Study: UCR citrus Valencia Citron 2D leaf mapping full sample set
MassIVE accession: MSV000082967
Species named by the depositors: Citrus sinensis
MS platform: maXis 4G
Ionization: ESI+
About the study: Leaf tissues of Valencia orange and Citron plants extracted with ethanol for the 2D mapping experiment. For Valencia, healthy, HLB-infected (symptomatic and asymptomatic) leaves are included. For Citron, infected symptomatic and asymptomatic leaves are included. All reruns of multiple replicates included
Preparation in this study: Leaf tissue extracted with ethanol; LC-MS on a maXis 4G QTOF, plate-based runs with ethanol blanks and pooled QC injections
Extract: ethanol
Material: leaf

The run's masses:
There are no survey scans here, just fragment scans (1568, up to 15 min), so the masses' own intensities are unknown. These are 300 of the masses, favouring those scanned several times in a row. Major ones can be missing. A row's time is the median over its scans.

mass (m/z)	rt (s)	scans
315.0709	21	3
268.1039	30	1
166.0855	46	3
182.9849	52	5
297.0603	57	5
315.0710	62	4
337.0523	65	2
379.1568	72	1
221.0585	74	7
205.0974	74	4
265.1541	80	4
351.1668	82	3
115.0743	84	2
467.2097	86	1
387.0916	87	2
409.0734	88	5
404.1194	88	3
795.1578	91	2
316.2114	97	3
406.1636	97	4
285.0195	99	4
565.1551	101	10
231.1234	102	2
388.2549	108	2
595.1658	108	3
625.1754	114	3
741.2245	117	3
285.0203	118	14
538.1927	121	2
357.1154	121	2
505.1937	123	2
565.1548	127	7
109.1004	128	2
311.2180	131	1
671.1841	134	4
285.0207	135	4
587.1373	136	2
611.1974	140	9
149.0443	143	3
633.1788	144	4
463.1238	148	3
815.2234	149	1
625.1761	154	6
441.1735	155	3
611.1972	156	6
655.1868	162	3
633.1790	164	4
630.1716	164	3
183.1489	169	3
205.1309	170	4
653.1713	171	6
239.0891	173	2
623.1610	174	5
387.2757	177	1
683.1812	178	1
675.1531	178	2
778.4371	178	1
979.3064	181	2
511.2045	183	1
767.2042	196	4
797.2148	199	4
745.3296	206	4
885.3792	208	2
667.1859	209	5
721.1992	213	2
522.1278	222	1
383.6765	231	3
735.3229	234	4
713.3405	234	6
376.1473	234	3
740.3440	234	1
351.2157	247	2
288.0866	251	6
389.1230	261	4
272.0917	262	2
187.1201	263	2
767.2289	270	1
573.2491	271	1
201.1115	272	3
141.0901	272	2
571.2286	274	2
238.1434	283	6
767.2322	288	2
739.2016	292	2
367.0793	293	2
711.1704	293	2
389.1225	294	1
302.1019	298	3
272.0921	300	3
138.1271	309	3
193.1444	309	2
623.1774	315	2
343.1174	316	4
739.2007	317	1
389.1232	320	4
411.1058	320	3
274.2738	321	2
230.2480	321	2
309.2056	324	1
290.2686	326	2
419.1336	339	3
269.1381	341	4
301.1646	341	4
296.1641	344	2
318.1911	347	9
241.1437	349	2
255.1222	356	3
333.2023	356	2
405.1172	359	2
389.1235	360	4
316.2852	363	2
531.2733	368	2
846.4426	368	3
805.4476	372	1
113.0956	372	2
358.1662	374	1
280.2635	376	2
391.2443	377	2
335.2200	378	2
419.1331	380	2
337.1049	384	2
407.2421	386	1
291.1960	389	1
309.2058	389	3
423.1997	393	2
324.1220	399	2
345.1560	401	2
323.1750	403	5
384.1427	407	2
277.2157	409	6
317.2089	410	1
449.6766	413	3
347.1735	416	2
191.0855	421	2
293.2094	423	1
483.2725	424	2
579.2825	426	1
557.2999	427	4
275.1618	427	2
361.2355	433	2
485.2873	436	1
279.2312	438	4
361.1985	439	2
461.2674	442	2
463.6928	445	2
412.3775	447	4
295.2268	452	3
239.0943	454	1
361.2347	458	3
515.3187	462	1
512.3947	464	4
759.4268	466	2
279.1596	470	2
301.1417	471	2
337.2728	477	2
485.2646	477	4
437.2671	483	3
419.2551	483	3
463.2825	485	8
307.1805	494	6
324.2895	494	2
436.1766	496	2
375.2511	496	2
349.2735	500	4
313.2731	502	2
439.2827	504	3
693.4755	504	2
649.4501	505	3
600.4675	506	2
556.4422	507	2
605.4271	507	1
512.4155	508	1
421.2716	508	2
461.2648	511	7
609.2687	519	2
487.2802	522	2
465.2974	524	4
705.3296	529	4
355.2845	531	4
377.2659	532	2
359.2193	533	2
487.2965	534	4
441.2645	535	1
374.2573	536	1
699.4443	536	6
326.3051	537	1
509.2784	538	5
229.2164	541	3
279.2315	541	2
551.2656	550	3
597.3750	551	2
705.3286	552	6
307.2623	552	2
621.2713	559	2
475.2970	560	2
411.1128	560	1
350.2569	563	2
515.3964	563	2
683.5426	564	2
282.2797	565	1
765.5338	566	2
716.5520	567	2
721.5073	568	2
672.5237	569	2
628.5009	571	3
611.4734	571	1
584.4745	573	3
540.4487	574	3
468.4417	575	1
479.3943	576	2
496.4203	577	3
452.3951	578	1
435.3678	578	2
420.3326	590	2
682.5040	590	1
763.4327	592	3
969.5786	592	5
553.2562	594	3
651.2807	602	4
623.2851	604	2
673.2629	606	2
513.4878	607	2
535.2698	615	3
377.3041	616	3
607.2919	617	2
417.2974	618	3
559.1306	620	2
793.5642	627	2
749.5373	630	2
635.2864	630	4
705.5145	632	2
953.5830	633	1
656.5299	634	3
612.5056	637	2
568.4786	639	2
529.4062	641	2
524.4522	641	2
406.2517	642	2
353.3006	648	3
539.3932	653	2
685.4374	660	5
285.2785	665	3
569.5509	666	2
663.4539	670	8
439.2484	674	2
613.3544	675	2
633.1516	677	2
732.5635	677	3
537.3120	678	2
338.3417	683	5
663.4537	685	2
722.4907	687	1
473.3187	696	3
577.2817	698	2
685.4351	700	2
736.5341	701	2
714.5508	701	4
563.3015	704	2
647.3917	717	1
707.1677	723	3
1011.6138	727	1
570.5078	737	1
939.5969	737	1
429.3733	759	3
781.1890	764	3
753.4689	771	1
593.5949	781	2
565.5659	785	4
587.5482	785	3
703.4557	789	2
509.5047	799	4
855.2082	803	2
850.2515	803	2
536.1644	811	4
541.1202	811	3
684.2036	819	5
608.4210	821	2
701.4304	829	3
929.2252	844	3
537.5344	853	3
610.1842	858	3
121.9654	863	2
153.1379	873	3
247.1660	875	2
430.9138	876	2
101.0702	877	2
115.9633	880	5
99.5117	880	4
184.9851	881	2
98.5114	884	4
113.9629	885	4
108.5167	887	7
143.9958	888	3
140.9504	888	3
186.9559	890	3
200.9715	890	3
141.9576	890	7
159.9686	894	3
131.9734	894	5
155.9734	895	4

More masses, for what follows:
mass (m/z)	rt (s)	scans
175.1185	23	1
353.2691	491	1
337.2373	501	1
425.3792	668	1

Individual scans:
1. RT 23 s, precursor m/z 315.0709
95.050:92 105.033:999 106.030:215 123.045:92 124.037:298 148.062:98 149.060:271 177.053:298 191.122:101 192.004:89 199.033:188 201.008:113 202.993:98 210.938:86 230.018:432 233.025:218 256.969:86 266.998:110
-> Tentatively 2-benzoyloxy-3,4,5-trihydroxyhexanedioic acid, O=C(OC(C(=O)O)C(O)C(O)C(O)C(=O)O)c1ccccc1 (C13H14O9, [M+H]+). This scan alone may not settle the call. Estimated probability 0.58.
Chance of each structure for C13H14O9 [M+H]+:
2-benzoyloxy-3,4,5-trihydroxyhexanedioic acid, O=C(OC(C(=O)O)C(O)C(O)C(O)C(=O)O)c1ccccc1 0.58
not listed 0.42
Peaks:
95.050 C6H7O+
105.033 C7H5O+
123.045 C7H7O2+
149.060 C9H9O2+
177.053 C10H9O3+

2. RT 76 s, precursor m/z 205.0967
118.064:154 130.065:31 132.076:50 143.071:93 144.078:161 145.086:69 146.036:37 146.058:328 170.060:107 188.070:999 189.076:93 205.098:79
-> Tryptophan, C11H12N2O2, [M+H]+, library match (level 2). SMILES NC(Cc1c[nH]c2ccccc12)C(=O)O Alternative with the same formula: O=C(O)CNCc1c[nH]c2ccccc12.
Peaks:
118.064 C8H8N+ loss of C3H5NO2
130.065 C9H8N+ loss of C2H5NO2
170.060 C11H8NO+ loss of H2O + NH3
188.070 C11H10NO2+ loss of NH3
205.098 C11H13N2O2+ (precursor)

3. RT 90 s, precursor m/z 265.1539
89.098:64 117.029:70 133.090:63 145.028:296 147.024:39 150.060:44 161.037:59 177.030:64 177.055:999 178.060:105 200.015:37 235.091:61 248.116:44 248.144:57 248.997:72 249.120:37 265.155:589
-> Likely Feruloylputrescine, COc1cc(C=CC(=O)NCCCCN)ccc1O (C14H20N2O3, [M+H]+). Estimated probability 0.74. Class: Cinnamic acids and derivatives. This scan alone may not settle the call.
Chance of each structure for C14H20N2O3 [M+H]+:
Feruloylputrescine, COc1cc(C=CC(=O)NCCCCN)ccc1O 0.74
not listed 0.26
Peaks:
117.029 C3H5N2O3+
145.028 C9H5O2+
177.055 C10H9O3+ feruloyl acylium
265.155 C14H21N2O3+ (precursor)

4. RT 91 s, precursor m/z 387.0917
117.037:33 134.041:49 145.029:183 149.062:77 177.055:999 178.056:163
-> Likely O-Feruloylgalactaric acid, COc1cc(C=CC(=O)OC(C(=O)O)C(O)C(O)C(O)C(=O)O)ccc1O (C16H18O11, [M+H]+). Another ion of the same compound would help confirm this. Estimated probability 0.78.
Peaks:
145.029 C9H5O2+
177.055 C10H9O3+ feruloyl acylium

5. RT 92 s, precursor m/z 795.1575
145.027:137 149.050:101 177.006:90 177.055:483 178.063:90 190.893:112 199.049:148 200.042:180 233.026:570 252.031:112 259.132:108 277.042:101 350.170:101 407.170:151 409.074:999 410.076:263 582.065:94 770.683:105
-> Comes out with scan 4, and together they fit one molecule, C16H18O11, as [M+H]+ there and [2M+Na]+ here. Likely O-Feruloylgalactaric acid, COc1cc(C=CC(=O)OC(C(=O)O)C(O)C(O)C(O)C(=O)O)ccc1O (C16H18O11, [2M+Na]+). Another ion of the same compound would help confirm this. Estimated probability 0.76.
Peaks:
177.055 C10H9O3+ feruloyl acylium
233.026 C6H10NaO8+
259.132 C16H19O3+
407.170 C21H27O8+

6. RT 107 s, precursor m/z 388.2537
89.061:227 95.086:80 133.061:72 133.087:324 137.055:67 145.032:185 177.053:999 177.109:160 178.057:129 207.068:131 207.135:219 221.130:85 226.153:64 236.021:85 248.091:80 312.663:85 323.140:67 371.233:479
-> Likely Octaethylene glycol, OCCOCCOCCOCCOCCOCCOCCOCCO (C16H34O9, [M+NH4]+). Estimated probability 0.85. Class: Organooxygen compounds. This scan alone may not settle the call.
Chance of each structure for C16H34O9 [M+NH4]+:
Octaethylene glycol, OCCOCCOCCOCCOCCOCCOCCOCCO 0.85
not listed 0.15
Peaks:
89.061 C4H9O2+ (piece *CCOCCO)
95.086 C7H11+
133.087 C6H13O3+ (piece *CCOCCOCCO)
177.053 C10H9O3+

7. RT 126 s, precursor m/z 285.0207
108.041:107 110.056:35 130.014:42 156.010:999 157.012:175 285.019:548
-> Likely Sulfachloropyridazine, Nc1ccc(S(=O)(=O)Nc2ccc(Cl)nn2)cc1 (C10H9ClN4O2S, [M+H]+). Estimated probability 0.89. Class: Benzene and substituted derivatives.
Chance of each structure for C10H9ClN4O2S [M+H]+:
Sulfachloropyridazine, Nc1ccc(S(=O)(=O)Nc2ccc(Cl)nn2)cc1 0.89
Sulfaclozine, Nc1ccc(S(=O)(=O)Nc2cncc(Cl)n2)cc1 0.04
not listed 0.07
Peaks:
156.010 C6H6NO2S+ (piece *S(=O)(=O)c1ccc(N)cc1)
285.019 C10H10ClN4O2S+ (precursor)

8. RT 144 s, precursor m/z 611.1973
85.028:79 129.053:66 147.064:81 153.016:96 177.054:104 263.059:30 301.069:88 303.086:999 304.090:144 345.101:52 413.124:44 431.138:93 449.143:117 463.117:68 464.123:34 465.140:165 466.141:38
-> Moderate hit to Hesperidin, OC1C(O)C(COC2OC(C)C(O)C(O)C2O)OC(Oc2cc(O)c3c(c2)OC(c2ccc(OC)c(O)c2)CC3=O)C1O; C28H34O15 as [M+H]+. The formula is firmer than the structure. The spectrum does not separate it from Neohesperidin (COc1ccc(C2CC(=O)c3c(O)cc(OC4OC(CO)C(O)C(O)C4OC4OC(C)C(O)C(O)C4O)cc3O2)cc1O).
Peaks:
85.028 C4H5O2+
129.053 C6H9O3+
147.064 C6H11O4+
177.054 C10H9O3+
263.059 C6H15O11+
303.086 C16H15O6+
345.101 C11H21O12+
431.138 C15H27O14+
449.143 C22H25O10+
465.140 C22H25O11+

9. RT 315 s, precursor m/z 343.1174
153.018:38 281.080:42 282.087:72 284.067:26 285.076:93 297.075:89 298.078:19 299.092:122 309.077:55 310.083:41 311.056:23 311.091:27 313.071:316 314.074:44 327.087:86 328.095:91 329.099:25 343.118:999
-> Neutral formula C19H18O6 ([M+H]+); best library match Scutellarein tetramethyl ether, SMILES COc1ccc(-c2cc(=O)c3c(OC)c(OC)c(OC)cc3o2)cc1.
Peaks:
153.018 C7H5O4+
281.080 C17H13O4+ loss of C2H6O2
285.076 C16H13O5+ loss of C3H6O
297.075 C17H13O5+ loss of C2H6O
299.092 C17H15O5+ loss of C2H4O
309.077 C18H13O5+
311.091 C18H15O5+ loss of CH4O
313.071 C17H13O6+ loss of C2H6
327.087 C18H15O6+ loss of CH4
343.118 C19H19O6+ (precursor)

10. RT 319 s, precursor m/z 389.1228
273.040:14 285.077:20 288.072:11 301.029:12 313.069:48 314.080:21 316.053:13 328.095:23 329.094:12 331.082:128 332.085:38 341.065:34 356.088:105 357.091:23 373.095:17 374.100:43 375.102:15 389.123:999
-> [M+H]+ of C20H20O8: Artemetin, COc1ccc(-c2oc3cc(OC)c(OC)c(O)c3c(=O)c2OC)cc1OC, or an isomer much like it. Estimated probability 0.96.
Chance of each structure for C20H20O8 [M+H]+:
Artemetin, COc1ccc(-c2oc3cc(OC)c(OC)c(O)c3c(=O)c2OC)cc1OC 0.21
not listed 0.79
Peaks:
273.040 C14H9O6+
313.069 C17H13O6+ loss of C3H8O2
331.082 C17H15O7+ loss of C3H6O
341.065 C18H13O7+
389.123 C20H21O8+ (precursor)

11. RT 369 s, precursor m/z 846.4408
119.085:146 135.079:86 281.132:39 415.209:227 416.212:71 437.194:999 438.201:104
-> Likely Dimethyldibenzylidene sorbitol, Cc1ccc(C2OC3COC(c4ccc(C)c(C)c4)OC3C(C(O)CO)O2)cc1C or a close isomer (C24H30O6, [2M+NH4]+). Another ion of the same compound would help confirm this. Estimated probability 0.72.
Peaks:
119.085 C9H11+
135.079 C9H11O+
415.209 C24H31O6+
437.194 C26H29O6+

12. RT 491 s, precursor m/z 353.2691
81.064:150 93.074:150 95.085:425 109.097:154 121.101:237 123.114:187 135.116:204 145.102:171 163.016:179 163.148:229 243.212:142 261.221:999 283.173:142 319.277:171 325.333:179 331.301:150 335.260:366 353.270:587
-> A weak lead: MG 18:3, C21H36O4, [M+H]+. Estimated probability 0.58.
Peaks:
95.085 C7H11+
121.101 C9H13+
135.116 C10H15+
145.102 C11H13+
163.148 C12H19+
243.212 C18H27+
261.221 C18H29O+ loss of C3H8O3
335.260 C21H35O3+ loss of H2O
353.270 C21H37O4+ (precursor)

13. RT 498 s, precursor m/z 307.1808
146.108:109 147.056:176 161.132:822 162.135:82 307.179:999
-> Level 2: Fenazaquin | C20H22N2O | [M+H]+ | CC(C)(C)c1ccc(CCOc2ncnc3ccccc23)cc1.
Peaks:
147.056 C8H7N2O+ (piece *Oc1ncnc2ccccc12)
161.132 C12H17+ (piece *CCc1ccc(C(C)(C)C)cc1)
307.179 C20H23N2O+ (precursor)

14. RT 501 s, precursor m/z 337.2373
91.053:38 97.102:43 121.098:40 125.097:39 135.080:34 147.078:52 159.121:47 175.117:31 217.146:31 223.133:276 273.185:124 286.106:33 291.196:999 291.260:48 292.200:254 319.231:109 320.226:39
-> A weak lead: FA 18:4;O2 ethyl ester, C20H32O4, [M+H]+. Estimated probability 0.52.
Peaks:
97.102 C7H13+
223.133 C13H19O3+
273.185 C18H25O2+
291.196 C18H27O3+ loss of C2H6O

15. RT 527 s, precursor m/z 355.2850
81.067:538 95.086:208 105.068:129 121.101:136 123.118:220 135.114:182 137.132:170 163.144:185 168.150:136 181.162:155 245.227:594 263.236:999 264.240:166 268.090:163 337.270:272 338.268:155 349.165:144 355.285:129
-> Likely the lipid MG 18:2 (C21H38O4, [M+H]+).

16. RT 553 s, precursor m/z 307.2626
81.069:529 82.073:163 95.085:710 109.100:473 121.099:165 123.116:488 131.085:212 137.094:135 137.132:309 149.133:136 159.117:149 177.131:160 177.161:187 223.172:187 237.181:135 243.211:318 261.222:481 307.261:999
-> A weak lead: FA 18:3 ethyl ester, C20H34O2, [M+H]+. Estimated probability 0.56.
Peaks:
81.069 C6H9+
95.085 C7H11+
109.100 C8H13+
123.116 C9H15+
131.085 C10H11+
137.132 C10H17+
149.133 C11H17+
159.117 C12H15+
243.211 C18H27+
261.222 C18H29O+ loss of C2H6O
307.261 C20H35O2+ (precursor)

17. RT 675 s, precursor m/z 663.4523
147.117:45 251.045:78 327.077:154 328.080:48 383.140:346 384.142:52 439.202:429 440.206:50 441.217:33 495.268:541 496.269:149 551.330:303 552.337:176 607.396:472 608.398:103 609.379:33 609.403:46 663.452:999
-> Neutral formula C42H63O4P ([M+H]+); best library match Tris(2,4-di-tert-butylphenyl)phosphate, SMILES CC(C)(C)c1ccc(OP(=O)(Oc2ccc(C(C)(C)C)cc2C(C)(C)C)Oc2ccc(C(C)(C)C)cc2C(C)(C)C)c(C(C)(C)C)c1.
Peaks:
383.140 C22H24O4P+
439.202 C26H32O4P+
495.268 C30H40O4P+
551.330 C34H48O4P+
663.452 C42H64O4P+ (precursor)

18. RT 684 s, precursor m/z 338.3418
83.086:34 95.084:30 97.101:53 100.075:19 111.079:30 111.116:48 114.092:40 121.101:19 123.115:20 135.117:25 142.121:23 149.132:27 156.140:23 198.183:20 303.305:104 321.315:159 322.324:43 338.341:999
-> Lipid FA 22:1 amide (C22H43NO, [M+H]+), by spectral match.
Peaks:
83.086 C6H11+
97.101 C7H13+
100.075 C5H10NO+
111.079 C7H11O+
111.116 C8H15+
114.092 C6H12NO+
121.101 C9H13+
135.117 C10H15+
142.121 C8H16NO+
149.132 C11H17+
198.183 C12H24NO+
303.305 C22H39+ loss of H2O + NH3
321.315 C22H41O+ loss of NH3
338.341 C22H44NO+ (precursor)

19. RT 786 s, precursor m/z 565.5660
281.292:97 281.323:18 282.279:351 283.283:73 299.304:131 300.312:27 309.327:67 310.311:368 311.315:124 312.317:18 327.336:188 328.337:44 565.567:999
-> Likely N-[2-(hexadecanoylamino)ethyl]octadecanamide, CCCCCCCCCCCCCCCCCC(=O)NCCNC(=O)CCCCCCCCCCCCCCC or a close isomer (C36H72N2O2, [M+H]+). Estimated probability 0.72.
Peaks:
281.292 C18H37N2+
282.279 C18H36NO+
299.304 C18H39N2O+
309.327 C20H41N2+
310.311 C20H40NO+
327.336 C20H43N2O+
565.567 C36H73N2O2+ (precursor)

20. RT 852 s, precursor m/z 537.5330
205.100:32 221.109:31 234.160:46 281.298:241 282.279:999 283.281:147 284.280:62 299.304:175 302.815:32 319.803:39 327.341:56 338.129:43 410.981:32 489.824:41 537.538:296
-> Tentatively N-[2-(hexadecanoylamino)ethyl]hexadecanamide, CCCCCCCCCCCCCCCC(=O)NCCNC(=O)CCCCCCCCCCCCCCC or a related isomer (C34H68N2O2, [M+H]+). This scan alone may not settle the call. Estimated probability 0.70.
Peaks:
282.279 C18H36NO+
299.304 C18H39N2O+
537.538 C34H69N2O2+ (precursor)

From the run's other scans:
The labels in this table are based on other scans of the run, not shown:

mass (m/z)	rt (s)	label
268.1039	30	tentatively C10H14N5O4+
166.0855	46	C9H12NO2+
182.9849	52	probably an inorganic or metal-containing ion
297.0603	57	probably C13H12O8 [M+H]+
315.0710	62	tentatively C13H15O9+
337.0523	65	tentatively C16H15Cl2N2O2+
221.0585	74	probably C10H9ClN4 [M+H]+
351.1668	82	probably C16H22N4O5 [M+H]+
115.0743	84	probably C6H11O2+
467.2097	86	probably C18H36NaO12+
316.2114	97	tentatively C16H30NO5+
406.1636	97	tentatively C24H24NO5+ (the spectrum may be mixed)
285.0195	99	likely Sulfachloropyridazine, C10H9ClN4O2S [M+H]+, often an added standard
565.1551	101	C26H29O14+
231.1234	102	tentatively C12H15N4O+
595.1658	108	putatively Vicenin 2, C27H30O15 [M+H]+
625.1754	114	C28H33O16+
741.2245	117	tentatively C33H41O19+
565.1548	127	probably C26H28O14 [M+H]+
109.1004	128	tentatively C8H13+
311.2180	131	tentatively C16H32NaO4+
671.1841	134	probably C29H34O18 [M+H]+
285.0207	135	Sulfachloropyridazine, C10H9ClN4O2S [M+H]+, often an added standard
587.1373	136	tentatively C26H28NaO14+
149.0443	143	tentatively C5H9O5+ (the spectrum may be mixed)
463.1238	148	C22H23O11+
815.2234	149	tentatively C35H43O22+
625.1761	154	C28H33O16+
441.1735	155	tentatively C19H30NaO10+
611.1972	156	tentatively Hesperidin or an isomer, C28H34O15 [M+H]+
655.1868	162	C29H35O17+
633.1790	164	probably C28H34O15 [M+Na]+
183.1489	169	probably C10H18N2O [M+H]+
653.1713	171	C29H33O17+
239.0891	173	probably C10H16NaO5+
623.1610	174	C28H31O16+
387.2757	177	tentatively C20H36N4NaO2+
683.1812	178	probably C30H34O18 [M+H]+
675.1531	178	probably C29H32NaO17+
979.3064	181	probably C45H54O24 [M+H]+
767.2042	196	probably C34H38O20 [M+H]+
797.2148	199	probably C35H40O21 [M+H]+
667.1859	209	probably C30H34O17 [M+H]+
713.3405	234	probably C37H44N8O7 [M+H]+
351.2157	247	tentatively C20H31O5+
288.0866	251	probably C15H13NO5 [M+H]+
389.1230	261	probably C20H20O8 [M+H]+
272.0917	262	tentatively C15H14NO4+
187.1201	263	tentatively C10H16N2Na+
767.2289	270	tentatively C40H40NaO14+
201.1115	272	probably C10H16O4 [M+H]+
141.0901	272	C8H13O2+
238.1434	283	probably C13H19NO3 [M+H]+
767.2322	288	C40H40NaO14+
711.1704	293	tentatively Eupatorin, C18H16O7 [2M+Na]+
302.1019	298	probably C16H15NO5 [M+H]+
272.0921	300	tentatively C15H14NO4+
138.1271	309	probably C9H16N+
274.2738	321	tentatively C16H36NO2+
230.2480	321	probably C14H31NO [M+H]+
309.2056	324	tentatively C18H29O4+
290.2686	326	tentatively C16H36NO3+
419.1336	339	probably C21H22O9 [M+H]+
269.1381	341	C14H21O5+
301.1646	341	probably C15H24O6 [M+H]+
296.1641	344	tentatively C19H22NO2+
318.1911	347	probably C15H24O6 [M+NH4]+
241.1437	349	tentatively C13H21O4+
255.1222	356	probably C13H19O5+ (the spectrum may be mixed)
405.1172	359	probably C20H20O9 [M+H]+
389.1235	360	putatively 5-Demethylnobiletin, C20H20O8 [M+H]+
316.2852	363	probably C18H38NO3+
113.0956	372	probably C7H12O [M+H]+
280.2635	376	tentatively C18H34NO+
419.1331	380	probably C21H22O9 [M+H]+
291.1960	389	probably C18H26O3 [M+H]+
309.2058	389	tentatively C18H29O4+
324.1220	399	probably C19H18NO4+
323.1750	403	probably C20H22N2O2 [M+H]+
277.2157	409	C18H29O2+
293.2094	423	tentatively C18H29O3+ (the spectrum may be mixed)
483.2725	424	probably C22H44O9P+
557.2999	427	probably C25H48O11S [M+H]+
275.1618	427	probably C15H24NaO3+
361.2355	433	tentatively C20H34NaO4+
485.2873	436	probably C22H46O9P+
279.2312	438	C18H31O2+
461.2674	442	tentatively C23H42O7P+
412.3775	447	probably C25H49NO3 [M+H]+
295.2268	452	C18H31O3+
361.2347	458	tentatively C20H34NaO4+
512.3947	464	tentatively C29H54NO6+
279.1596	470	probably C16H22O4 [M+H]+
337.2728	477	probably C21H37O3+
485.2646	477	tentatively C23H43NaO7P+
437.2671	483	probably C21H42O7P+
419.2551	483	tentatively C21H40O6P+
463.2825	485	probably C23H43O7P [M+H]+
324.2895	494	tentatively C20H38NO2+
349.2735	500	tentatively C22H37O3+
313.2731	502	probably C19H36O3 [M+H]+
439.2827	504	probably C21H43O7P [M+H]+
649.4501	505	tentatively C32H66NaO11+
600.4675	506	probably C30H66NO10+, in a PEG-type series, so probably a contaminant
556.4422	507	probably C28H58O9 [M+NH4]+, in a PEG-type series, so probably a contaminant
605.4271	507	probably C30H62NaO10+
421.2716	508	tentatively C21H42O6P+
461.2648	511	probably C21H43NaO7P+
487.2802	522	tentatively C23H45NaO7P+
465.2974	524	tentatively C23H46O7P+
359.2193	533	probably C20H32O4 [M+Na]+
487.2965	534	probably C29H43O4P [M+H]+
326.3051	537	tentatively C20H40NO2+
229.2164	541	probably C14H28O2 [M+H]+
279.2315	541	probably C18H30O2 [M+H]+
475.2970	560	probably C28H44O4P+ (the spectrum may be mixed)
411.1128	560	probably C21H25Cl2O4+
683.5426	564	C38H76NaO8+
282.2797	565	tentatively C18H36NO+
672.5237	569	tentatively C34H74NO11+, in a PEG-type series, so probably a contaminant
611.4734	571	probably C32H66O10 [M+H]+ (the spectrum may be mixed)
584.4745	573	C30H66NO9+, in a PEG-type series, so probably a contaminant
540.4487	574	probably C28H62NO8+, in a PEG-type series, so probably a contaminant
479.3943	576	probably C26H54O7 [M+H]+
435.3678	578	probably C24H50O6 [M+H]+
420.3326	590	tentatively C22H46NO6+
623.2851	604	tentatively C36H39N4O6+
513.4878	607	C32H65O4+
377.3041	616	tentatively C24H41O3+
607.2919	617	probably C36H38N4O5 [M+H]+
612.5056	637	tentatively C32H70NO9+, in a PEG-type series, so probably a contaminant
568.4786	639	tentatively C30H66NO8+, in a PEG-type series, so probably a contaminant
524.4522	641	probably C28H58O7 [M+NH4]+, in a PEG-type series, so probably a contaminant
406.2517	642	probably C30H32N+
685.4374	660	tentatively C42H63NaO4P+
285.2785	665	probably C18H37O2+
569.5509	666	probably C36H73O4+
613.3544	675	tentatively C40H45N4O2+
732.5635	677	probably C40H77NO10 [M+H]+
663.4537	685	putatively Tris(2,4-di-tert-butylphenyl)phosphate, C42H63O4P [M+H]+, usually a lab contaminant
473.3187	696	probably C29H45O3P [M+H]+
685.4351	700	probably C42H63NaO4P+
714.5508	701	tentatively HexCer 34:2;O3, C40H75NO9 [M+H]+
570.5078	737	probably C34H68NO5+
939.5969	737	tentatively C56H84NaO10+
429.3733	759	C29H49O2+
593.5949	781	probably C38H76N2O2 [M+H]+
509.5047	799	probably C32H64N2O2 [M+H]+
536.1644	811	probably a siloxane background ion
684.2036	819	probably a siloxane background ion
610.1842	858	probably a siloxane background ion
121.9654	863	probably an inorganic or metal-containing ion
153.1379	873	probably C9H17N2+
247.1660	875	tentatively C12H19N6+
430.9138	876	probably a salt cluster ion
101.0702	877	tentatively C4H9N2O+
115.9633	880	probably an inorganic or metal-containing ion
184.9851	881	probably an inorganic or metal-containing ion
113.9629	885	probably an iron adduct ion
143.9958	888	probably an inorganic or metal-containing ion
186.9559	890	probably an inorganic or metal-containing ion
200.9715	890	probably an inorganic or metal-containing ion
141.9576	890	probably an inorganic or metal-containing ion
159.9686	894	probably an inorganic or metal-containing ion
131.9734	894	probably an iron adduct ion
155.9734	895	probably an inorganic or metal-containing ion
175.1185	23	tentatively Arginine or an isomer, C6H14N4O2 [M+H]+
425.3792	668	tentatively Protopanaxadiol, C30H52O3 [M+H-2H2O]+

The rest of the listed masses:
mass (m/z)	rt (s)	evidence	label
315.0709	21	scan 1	tentatively 2-benzoyloxy-3,4,5-trihydroxyhexanedioic acid, C13H14O9 [M+H]+
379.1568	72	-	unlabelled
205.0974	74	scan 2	putatively Tryptophan or an isomer, C11H12N2O2 [M+H]+
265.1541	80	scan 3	likely Feruloylputrescine, C14H20N2O3 [M+H]+
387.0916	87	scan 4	likely O-Feruloylgalactaric acid, C16H18O11 [M+H]+
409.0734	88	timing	probably [M+Na]+ of the molecule that gives 387.0916 (likely O-Feruloylgalactaric acid)
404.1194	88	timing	probably [M+NH4]+ of the molecule that gives 387.0916 (likely O-Feruloylgalactaric acid)
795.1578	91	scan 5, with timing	probably [2M+Na]+ of the molecule that gives 387.0916 (likely O-Feruloylgalactaric acid)
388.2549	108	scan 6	likely Octaethylene glycol, C16H34O9 [M+NH4]+, usually a lab contaminant
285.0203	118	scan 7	likely Sulfachloropyridazine, C10H9ClN4O2S [M+H]+, often an added standard
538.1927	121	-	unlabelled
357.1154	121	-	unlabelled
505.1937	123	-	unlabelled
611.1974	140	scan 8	tentatively Hesperidin or an isomer, C28H34O15 [M+H]+
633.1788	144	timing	probably [M+Na]+ of the molecule that gives 611.1974 (tentatively Hesperidin or an isomer)
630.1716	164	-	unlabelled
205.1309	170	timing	probably [M+Na]+ of the molecule that gives 183.1489 (C10H18N2O)
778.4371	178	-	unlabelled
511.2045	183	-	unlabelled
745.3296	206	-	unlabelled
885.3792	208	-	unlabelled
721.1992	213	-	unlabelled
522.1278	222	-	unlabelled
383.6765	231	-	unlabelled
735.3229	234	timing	probably [M+Na]+ of the molecule that gives 713.3405 (C37H44N8O7)
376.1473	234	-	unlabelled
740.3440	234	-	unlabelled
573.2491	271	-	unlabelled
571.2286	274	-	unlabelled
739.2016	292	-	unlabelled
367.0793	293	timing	probably [M+Na]+ of the molecule that gives 711.1704 (tentatively Eupatorin)
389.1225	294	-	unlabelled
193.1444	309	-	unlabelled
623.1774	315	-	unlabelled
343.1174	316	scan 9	putatively Scutellarein tetramethyl ether, C19H18O6 [M+H]+
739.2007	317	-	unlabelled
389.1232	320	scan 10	Artemetin or an isomer, C20H20O8 [M+H]+
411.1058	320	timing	probably [M+Na]+ of the molecule that gives 389.1232 (Artemetin or an isomer)
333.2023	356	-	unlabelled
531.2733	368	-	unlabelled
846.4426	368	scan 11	likely Dimethyldibenzylidene sorbitol or an isomer, C24H30O6 [2M+NH4]+
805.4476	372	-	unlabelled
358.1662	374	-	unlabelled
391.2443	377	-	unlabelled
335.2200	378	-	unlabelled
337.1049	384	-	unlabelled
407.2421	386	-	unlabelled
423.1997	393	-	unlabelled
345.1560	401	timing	probably [M+Na]+ of the molecule that gives 323.1750 (C20H22N2O2)
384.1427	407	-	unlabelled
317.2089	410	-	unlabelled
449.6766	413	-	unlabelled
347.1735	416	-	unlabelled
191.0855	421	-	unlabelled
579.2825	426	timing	probably [M+Na]+ of the molecule that gives 557.2999 (C25H48O11S)
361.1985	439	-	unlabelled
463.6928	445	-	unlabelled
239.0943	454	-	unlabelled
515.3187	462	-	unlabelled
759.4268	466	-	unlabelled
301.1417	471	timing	probably [M+Na]+ of the molecule that gives 279.1596 (C16H22O4)
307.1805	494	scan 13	putatively Fenazaquin, C20H22N2O [M+H]+
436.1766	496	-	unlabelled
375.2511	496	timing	probably [M+Na]+ of the molecule that gives 353.2691 (tentatively MG 18:3)
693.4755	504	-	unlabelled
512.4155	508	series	probably a PEG-type polymer or detergent, one of a series 44.026 Da apart in neutral mass
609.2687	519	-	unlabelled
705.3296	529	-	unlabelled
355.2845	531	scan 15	likely MG 18:2, C21H38O4 [M+H]+
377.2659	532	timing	probably [M+Na]+ of the molecule that gives 355.2845 (likely MG 18:2)
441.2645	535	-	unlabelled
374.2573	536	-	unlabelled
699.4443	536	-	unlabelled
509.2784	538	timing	probably [M+Na]+ of the molecule that gives 487.2965 (C29H43O4P)
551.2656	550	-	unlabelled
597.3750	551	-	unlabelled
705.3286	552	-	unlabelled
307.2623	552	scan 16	tentatively FA 18:3 ethyl ester, C20H34O2 [M+H]+
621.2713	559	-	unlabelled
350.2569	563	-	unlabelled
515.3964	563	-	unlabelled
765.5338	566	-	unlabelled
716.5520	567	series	probably a PEG-type polymer or detergent, one of a series 44.026 Da apart in neutral mass
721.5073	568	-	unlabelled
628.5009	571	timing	probably [M+NH4]+ of the molecule that gives 611.4734 (C32H66O10)
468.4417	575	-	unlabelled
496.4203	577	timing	probably [M+NH4]+ of the molecule that gives 479.3943 (C26H54O7)
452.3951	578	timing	probably [M+NH4]+ of the molecule that gives 435.3678 (C24H50O6)
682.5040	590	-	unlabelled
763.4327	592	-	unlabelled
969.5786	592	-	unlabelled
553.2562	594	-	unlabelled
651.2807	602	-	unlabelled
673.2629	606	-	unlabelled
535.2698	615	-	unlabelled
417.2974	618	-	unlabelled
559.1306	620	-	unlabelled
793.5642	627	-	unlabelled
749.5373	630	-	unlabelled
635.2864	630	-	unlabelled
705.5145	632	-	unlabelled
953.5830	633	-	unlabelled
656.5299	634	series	probably a PEG-type polymer or detergent, one of a series 44.026 Da apart in neutral mass
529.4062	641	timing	probably [M+Na]+ of the molecule that gives 524.4522 (C28H58O7), in a PEG-type series, so probably a contaminant
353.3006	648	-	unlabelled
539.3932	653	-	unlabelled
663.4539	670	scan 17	putatively Tris(2,4-di-tert-butylphenyl)phosphate, C42H63O4P [M+H]+, usually a lab contaminant
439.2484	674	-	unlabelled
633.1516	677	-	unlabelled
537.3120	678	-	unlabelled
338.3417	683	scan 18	putatively FA 22:1 amide, C22H43NO [M+H]+, usually a lab contaminant
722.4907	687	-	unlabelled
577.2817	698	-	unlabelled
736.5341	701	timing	probably [M+Na]+ of the molecule that gives 714.5508 (tentatively HexCer 34:2;O3)
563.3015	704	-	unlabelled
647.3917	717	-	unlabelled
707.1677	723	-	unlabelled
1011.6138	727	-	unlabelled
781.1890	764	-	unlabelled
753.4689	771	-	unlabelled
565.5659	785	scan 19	likely N-[2-(hexadecanoylamino)ethyl]octadecanamide or an isomer, C36H72N2O2 [M+H]+, usually a lab contaminant
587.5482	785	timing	probably [M+Na]+ of the molecule that gives 565.5659 (likely N-[2-(hexadecanoylamino)ethyl]octadecanamide or an isomer), usually a lab contaminant
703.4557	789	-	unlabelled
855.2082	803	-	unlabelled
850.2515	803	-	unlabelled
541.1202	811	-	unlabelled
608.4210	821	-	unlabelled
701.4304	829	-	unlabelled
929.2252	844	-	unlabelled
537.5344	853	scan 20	tentatively N-[2-(hexadecanoylamino)ethyl]hexadecanamide or an isomer, C34H68N2O2 [M+H]+, usually a lab contaminant
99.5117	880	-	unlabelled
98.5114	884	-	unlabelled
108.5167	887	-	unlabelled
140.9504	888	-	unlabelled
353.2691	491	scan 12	tentatively MG 18:3, C21H36O4 [M+H]+
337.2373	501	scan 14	tentatively FA 18:4;O2 ethyl ester, C20H32O4 [M+H]+

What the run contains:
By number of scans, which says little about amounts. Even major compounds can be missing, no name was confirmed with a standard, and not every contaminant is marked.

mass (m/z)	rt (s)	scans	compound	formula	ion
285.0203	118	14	likely Sulfachloropyridazine, often an added standard	C10H9ClN4O2S	[M+H]+
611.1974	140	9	tentatively Hesperidin or an isomer	C28H34O15	[M+H]+
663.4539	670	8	putatively Tris(2,4-di-tert-butylphenyl)phosphate, usually a lab contaminant	C42H63O4P	[M+H]+
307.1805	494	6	putatively Fenazaquin	C20H22N2O	[M+H]+
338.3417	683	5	putatively FA 22:1 amide, usually a lab contaminant	C22H43NO	[M+H]+
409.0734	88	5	likely O-Feruloylgalactaric acid	C16H18O11	probably [M+Na]+
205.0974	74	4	putatively Tryptophan or an isomer	C11H12N2O2	[M+H]+
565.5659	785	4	likely N-[2-(hexadecanoylamino)ethyl]octadecanamide or an isomer, usually a lab contaminant	C36H72N2O2	[M+H]+
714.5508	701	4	tentatively HexCer 34:2;O3	C40H75NO9	[M+H]+
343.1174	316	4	putatively Scutellarein tetramethyl ether	C19H18O6	[M+H]+
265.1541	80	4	likely Feruloylputrescine	C14H20N2O3	[M+H]+
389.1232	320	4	Artemetin or an isomer	C20H20O8	[M+H]+
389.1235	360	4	putatively 5-Demethylnobiletin	C20H20O8	[M+H]+
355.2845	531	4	likely MG 18:2	C21H38O4	[M+H]+
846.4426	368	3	likely Dimethyldibenzylidene sorbitol or an isomer	C24H30O6	[2M+NH4]+
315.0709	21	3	tentatively 2-benzoyloxy-3,4,5-trihydroxyhexanedioic acid	C13H14O9	[M+H]+
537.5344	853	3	tentatively N-[2-(hexadecanoylamino)ethyl]hexadecanamide or an isomer, usually a lab contaminant	C34H68N2O2	[M+H]+
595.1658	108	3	putatively Vicenin 2	C27H30O15	[M+H]+
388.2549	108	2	likely Octaethylene glycol, usually a lab contaminant	C16H34O9	[M+NH4]+
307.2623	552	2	tentatively FA 18:3 ethyl ester	C20H34O2	[M+H]+
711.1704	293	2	tentatively Eupatorin	C18H16O7	[2M+Na]+
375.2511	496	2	tentatively MG 18:3	C21H36O4	probably [M+Na]+
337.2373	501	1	tentatively FA 18:4;O2 ethyl ester	C20H32O4	[M+H]+
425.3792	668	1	tentatively Protopanaxadiol	C30H52O3	[M+H-2H2O]+
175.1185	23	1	tentatively Arginine or an isomer	C6H14N4O2	[M+H]+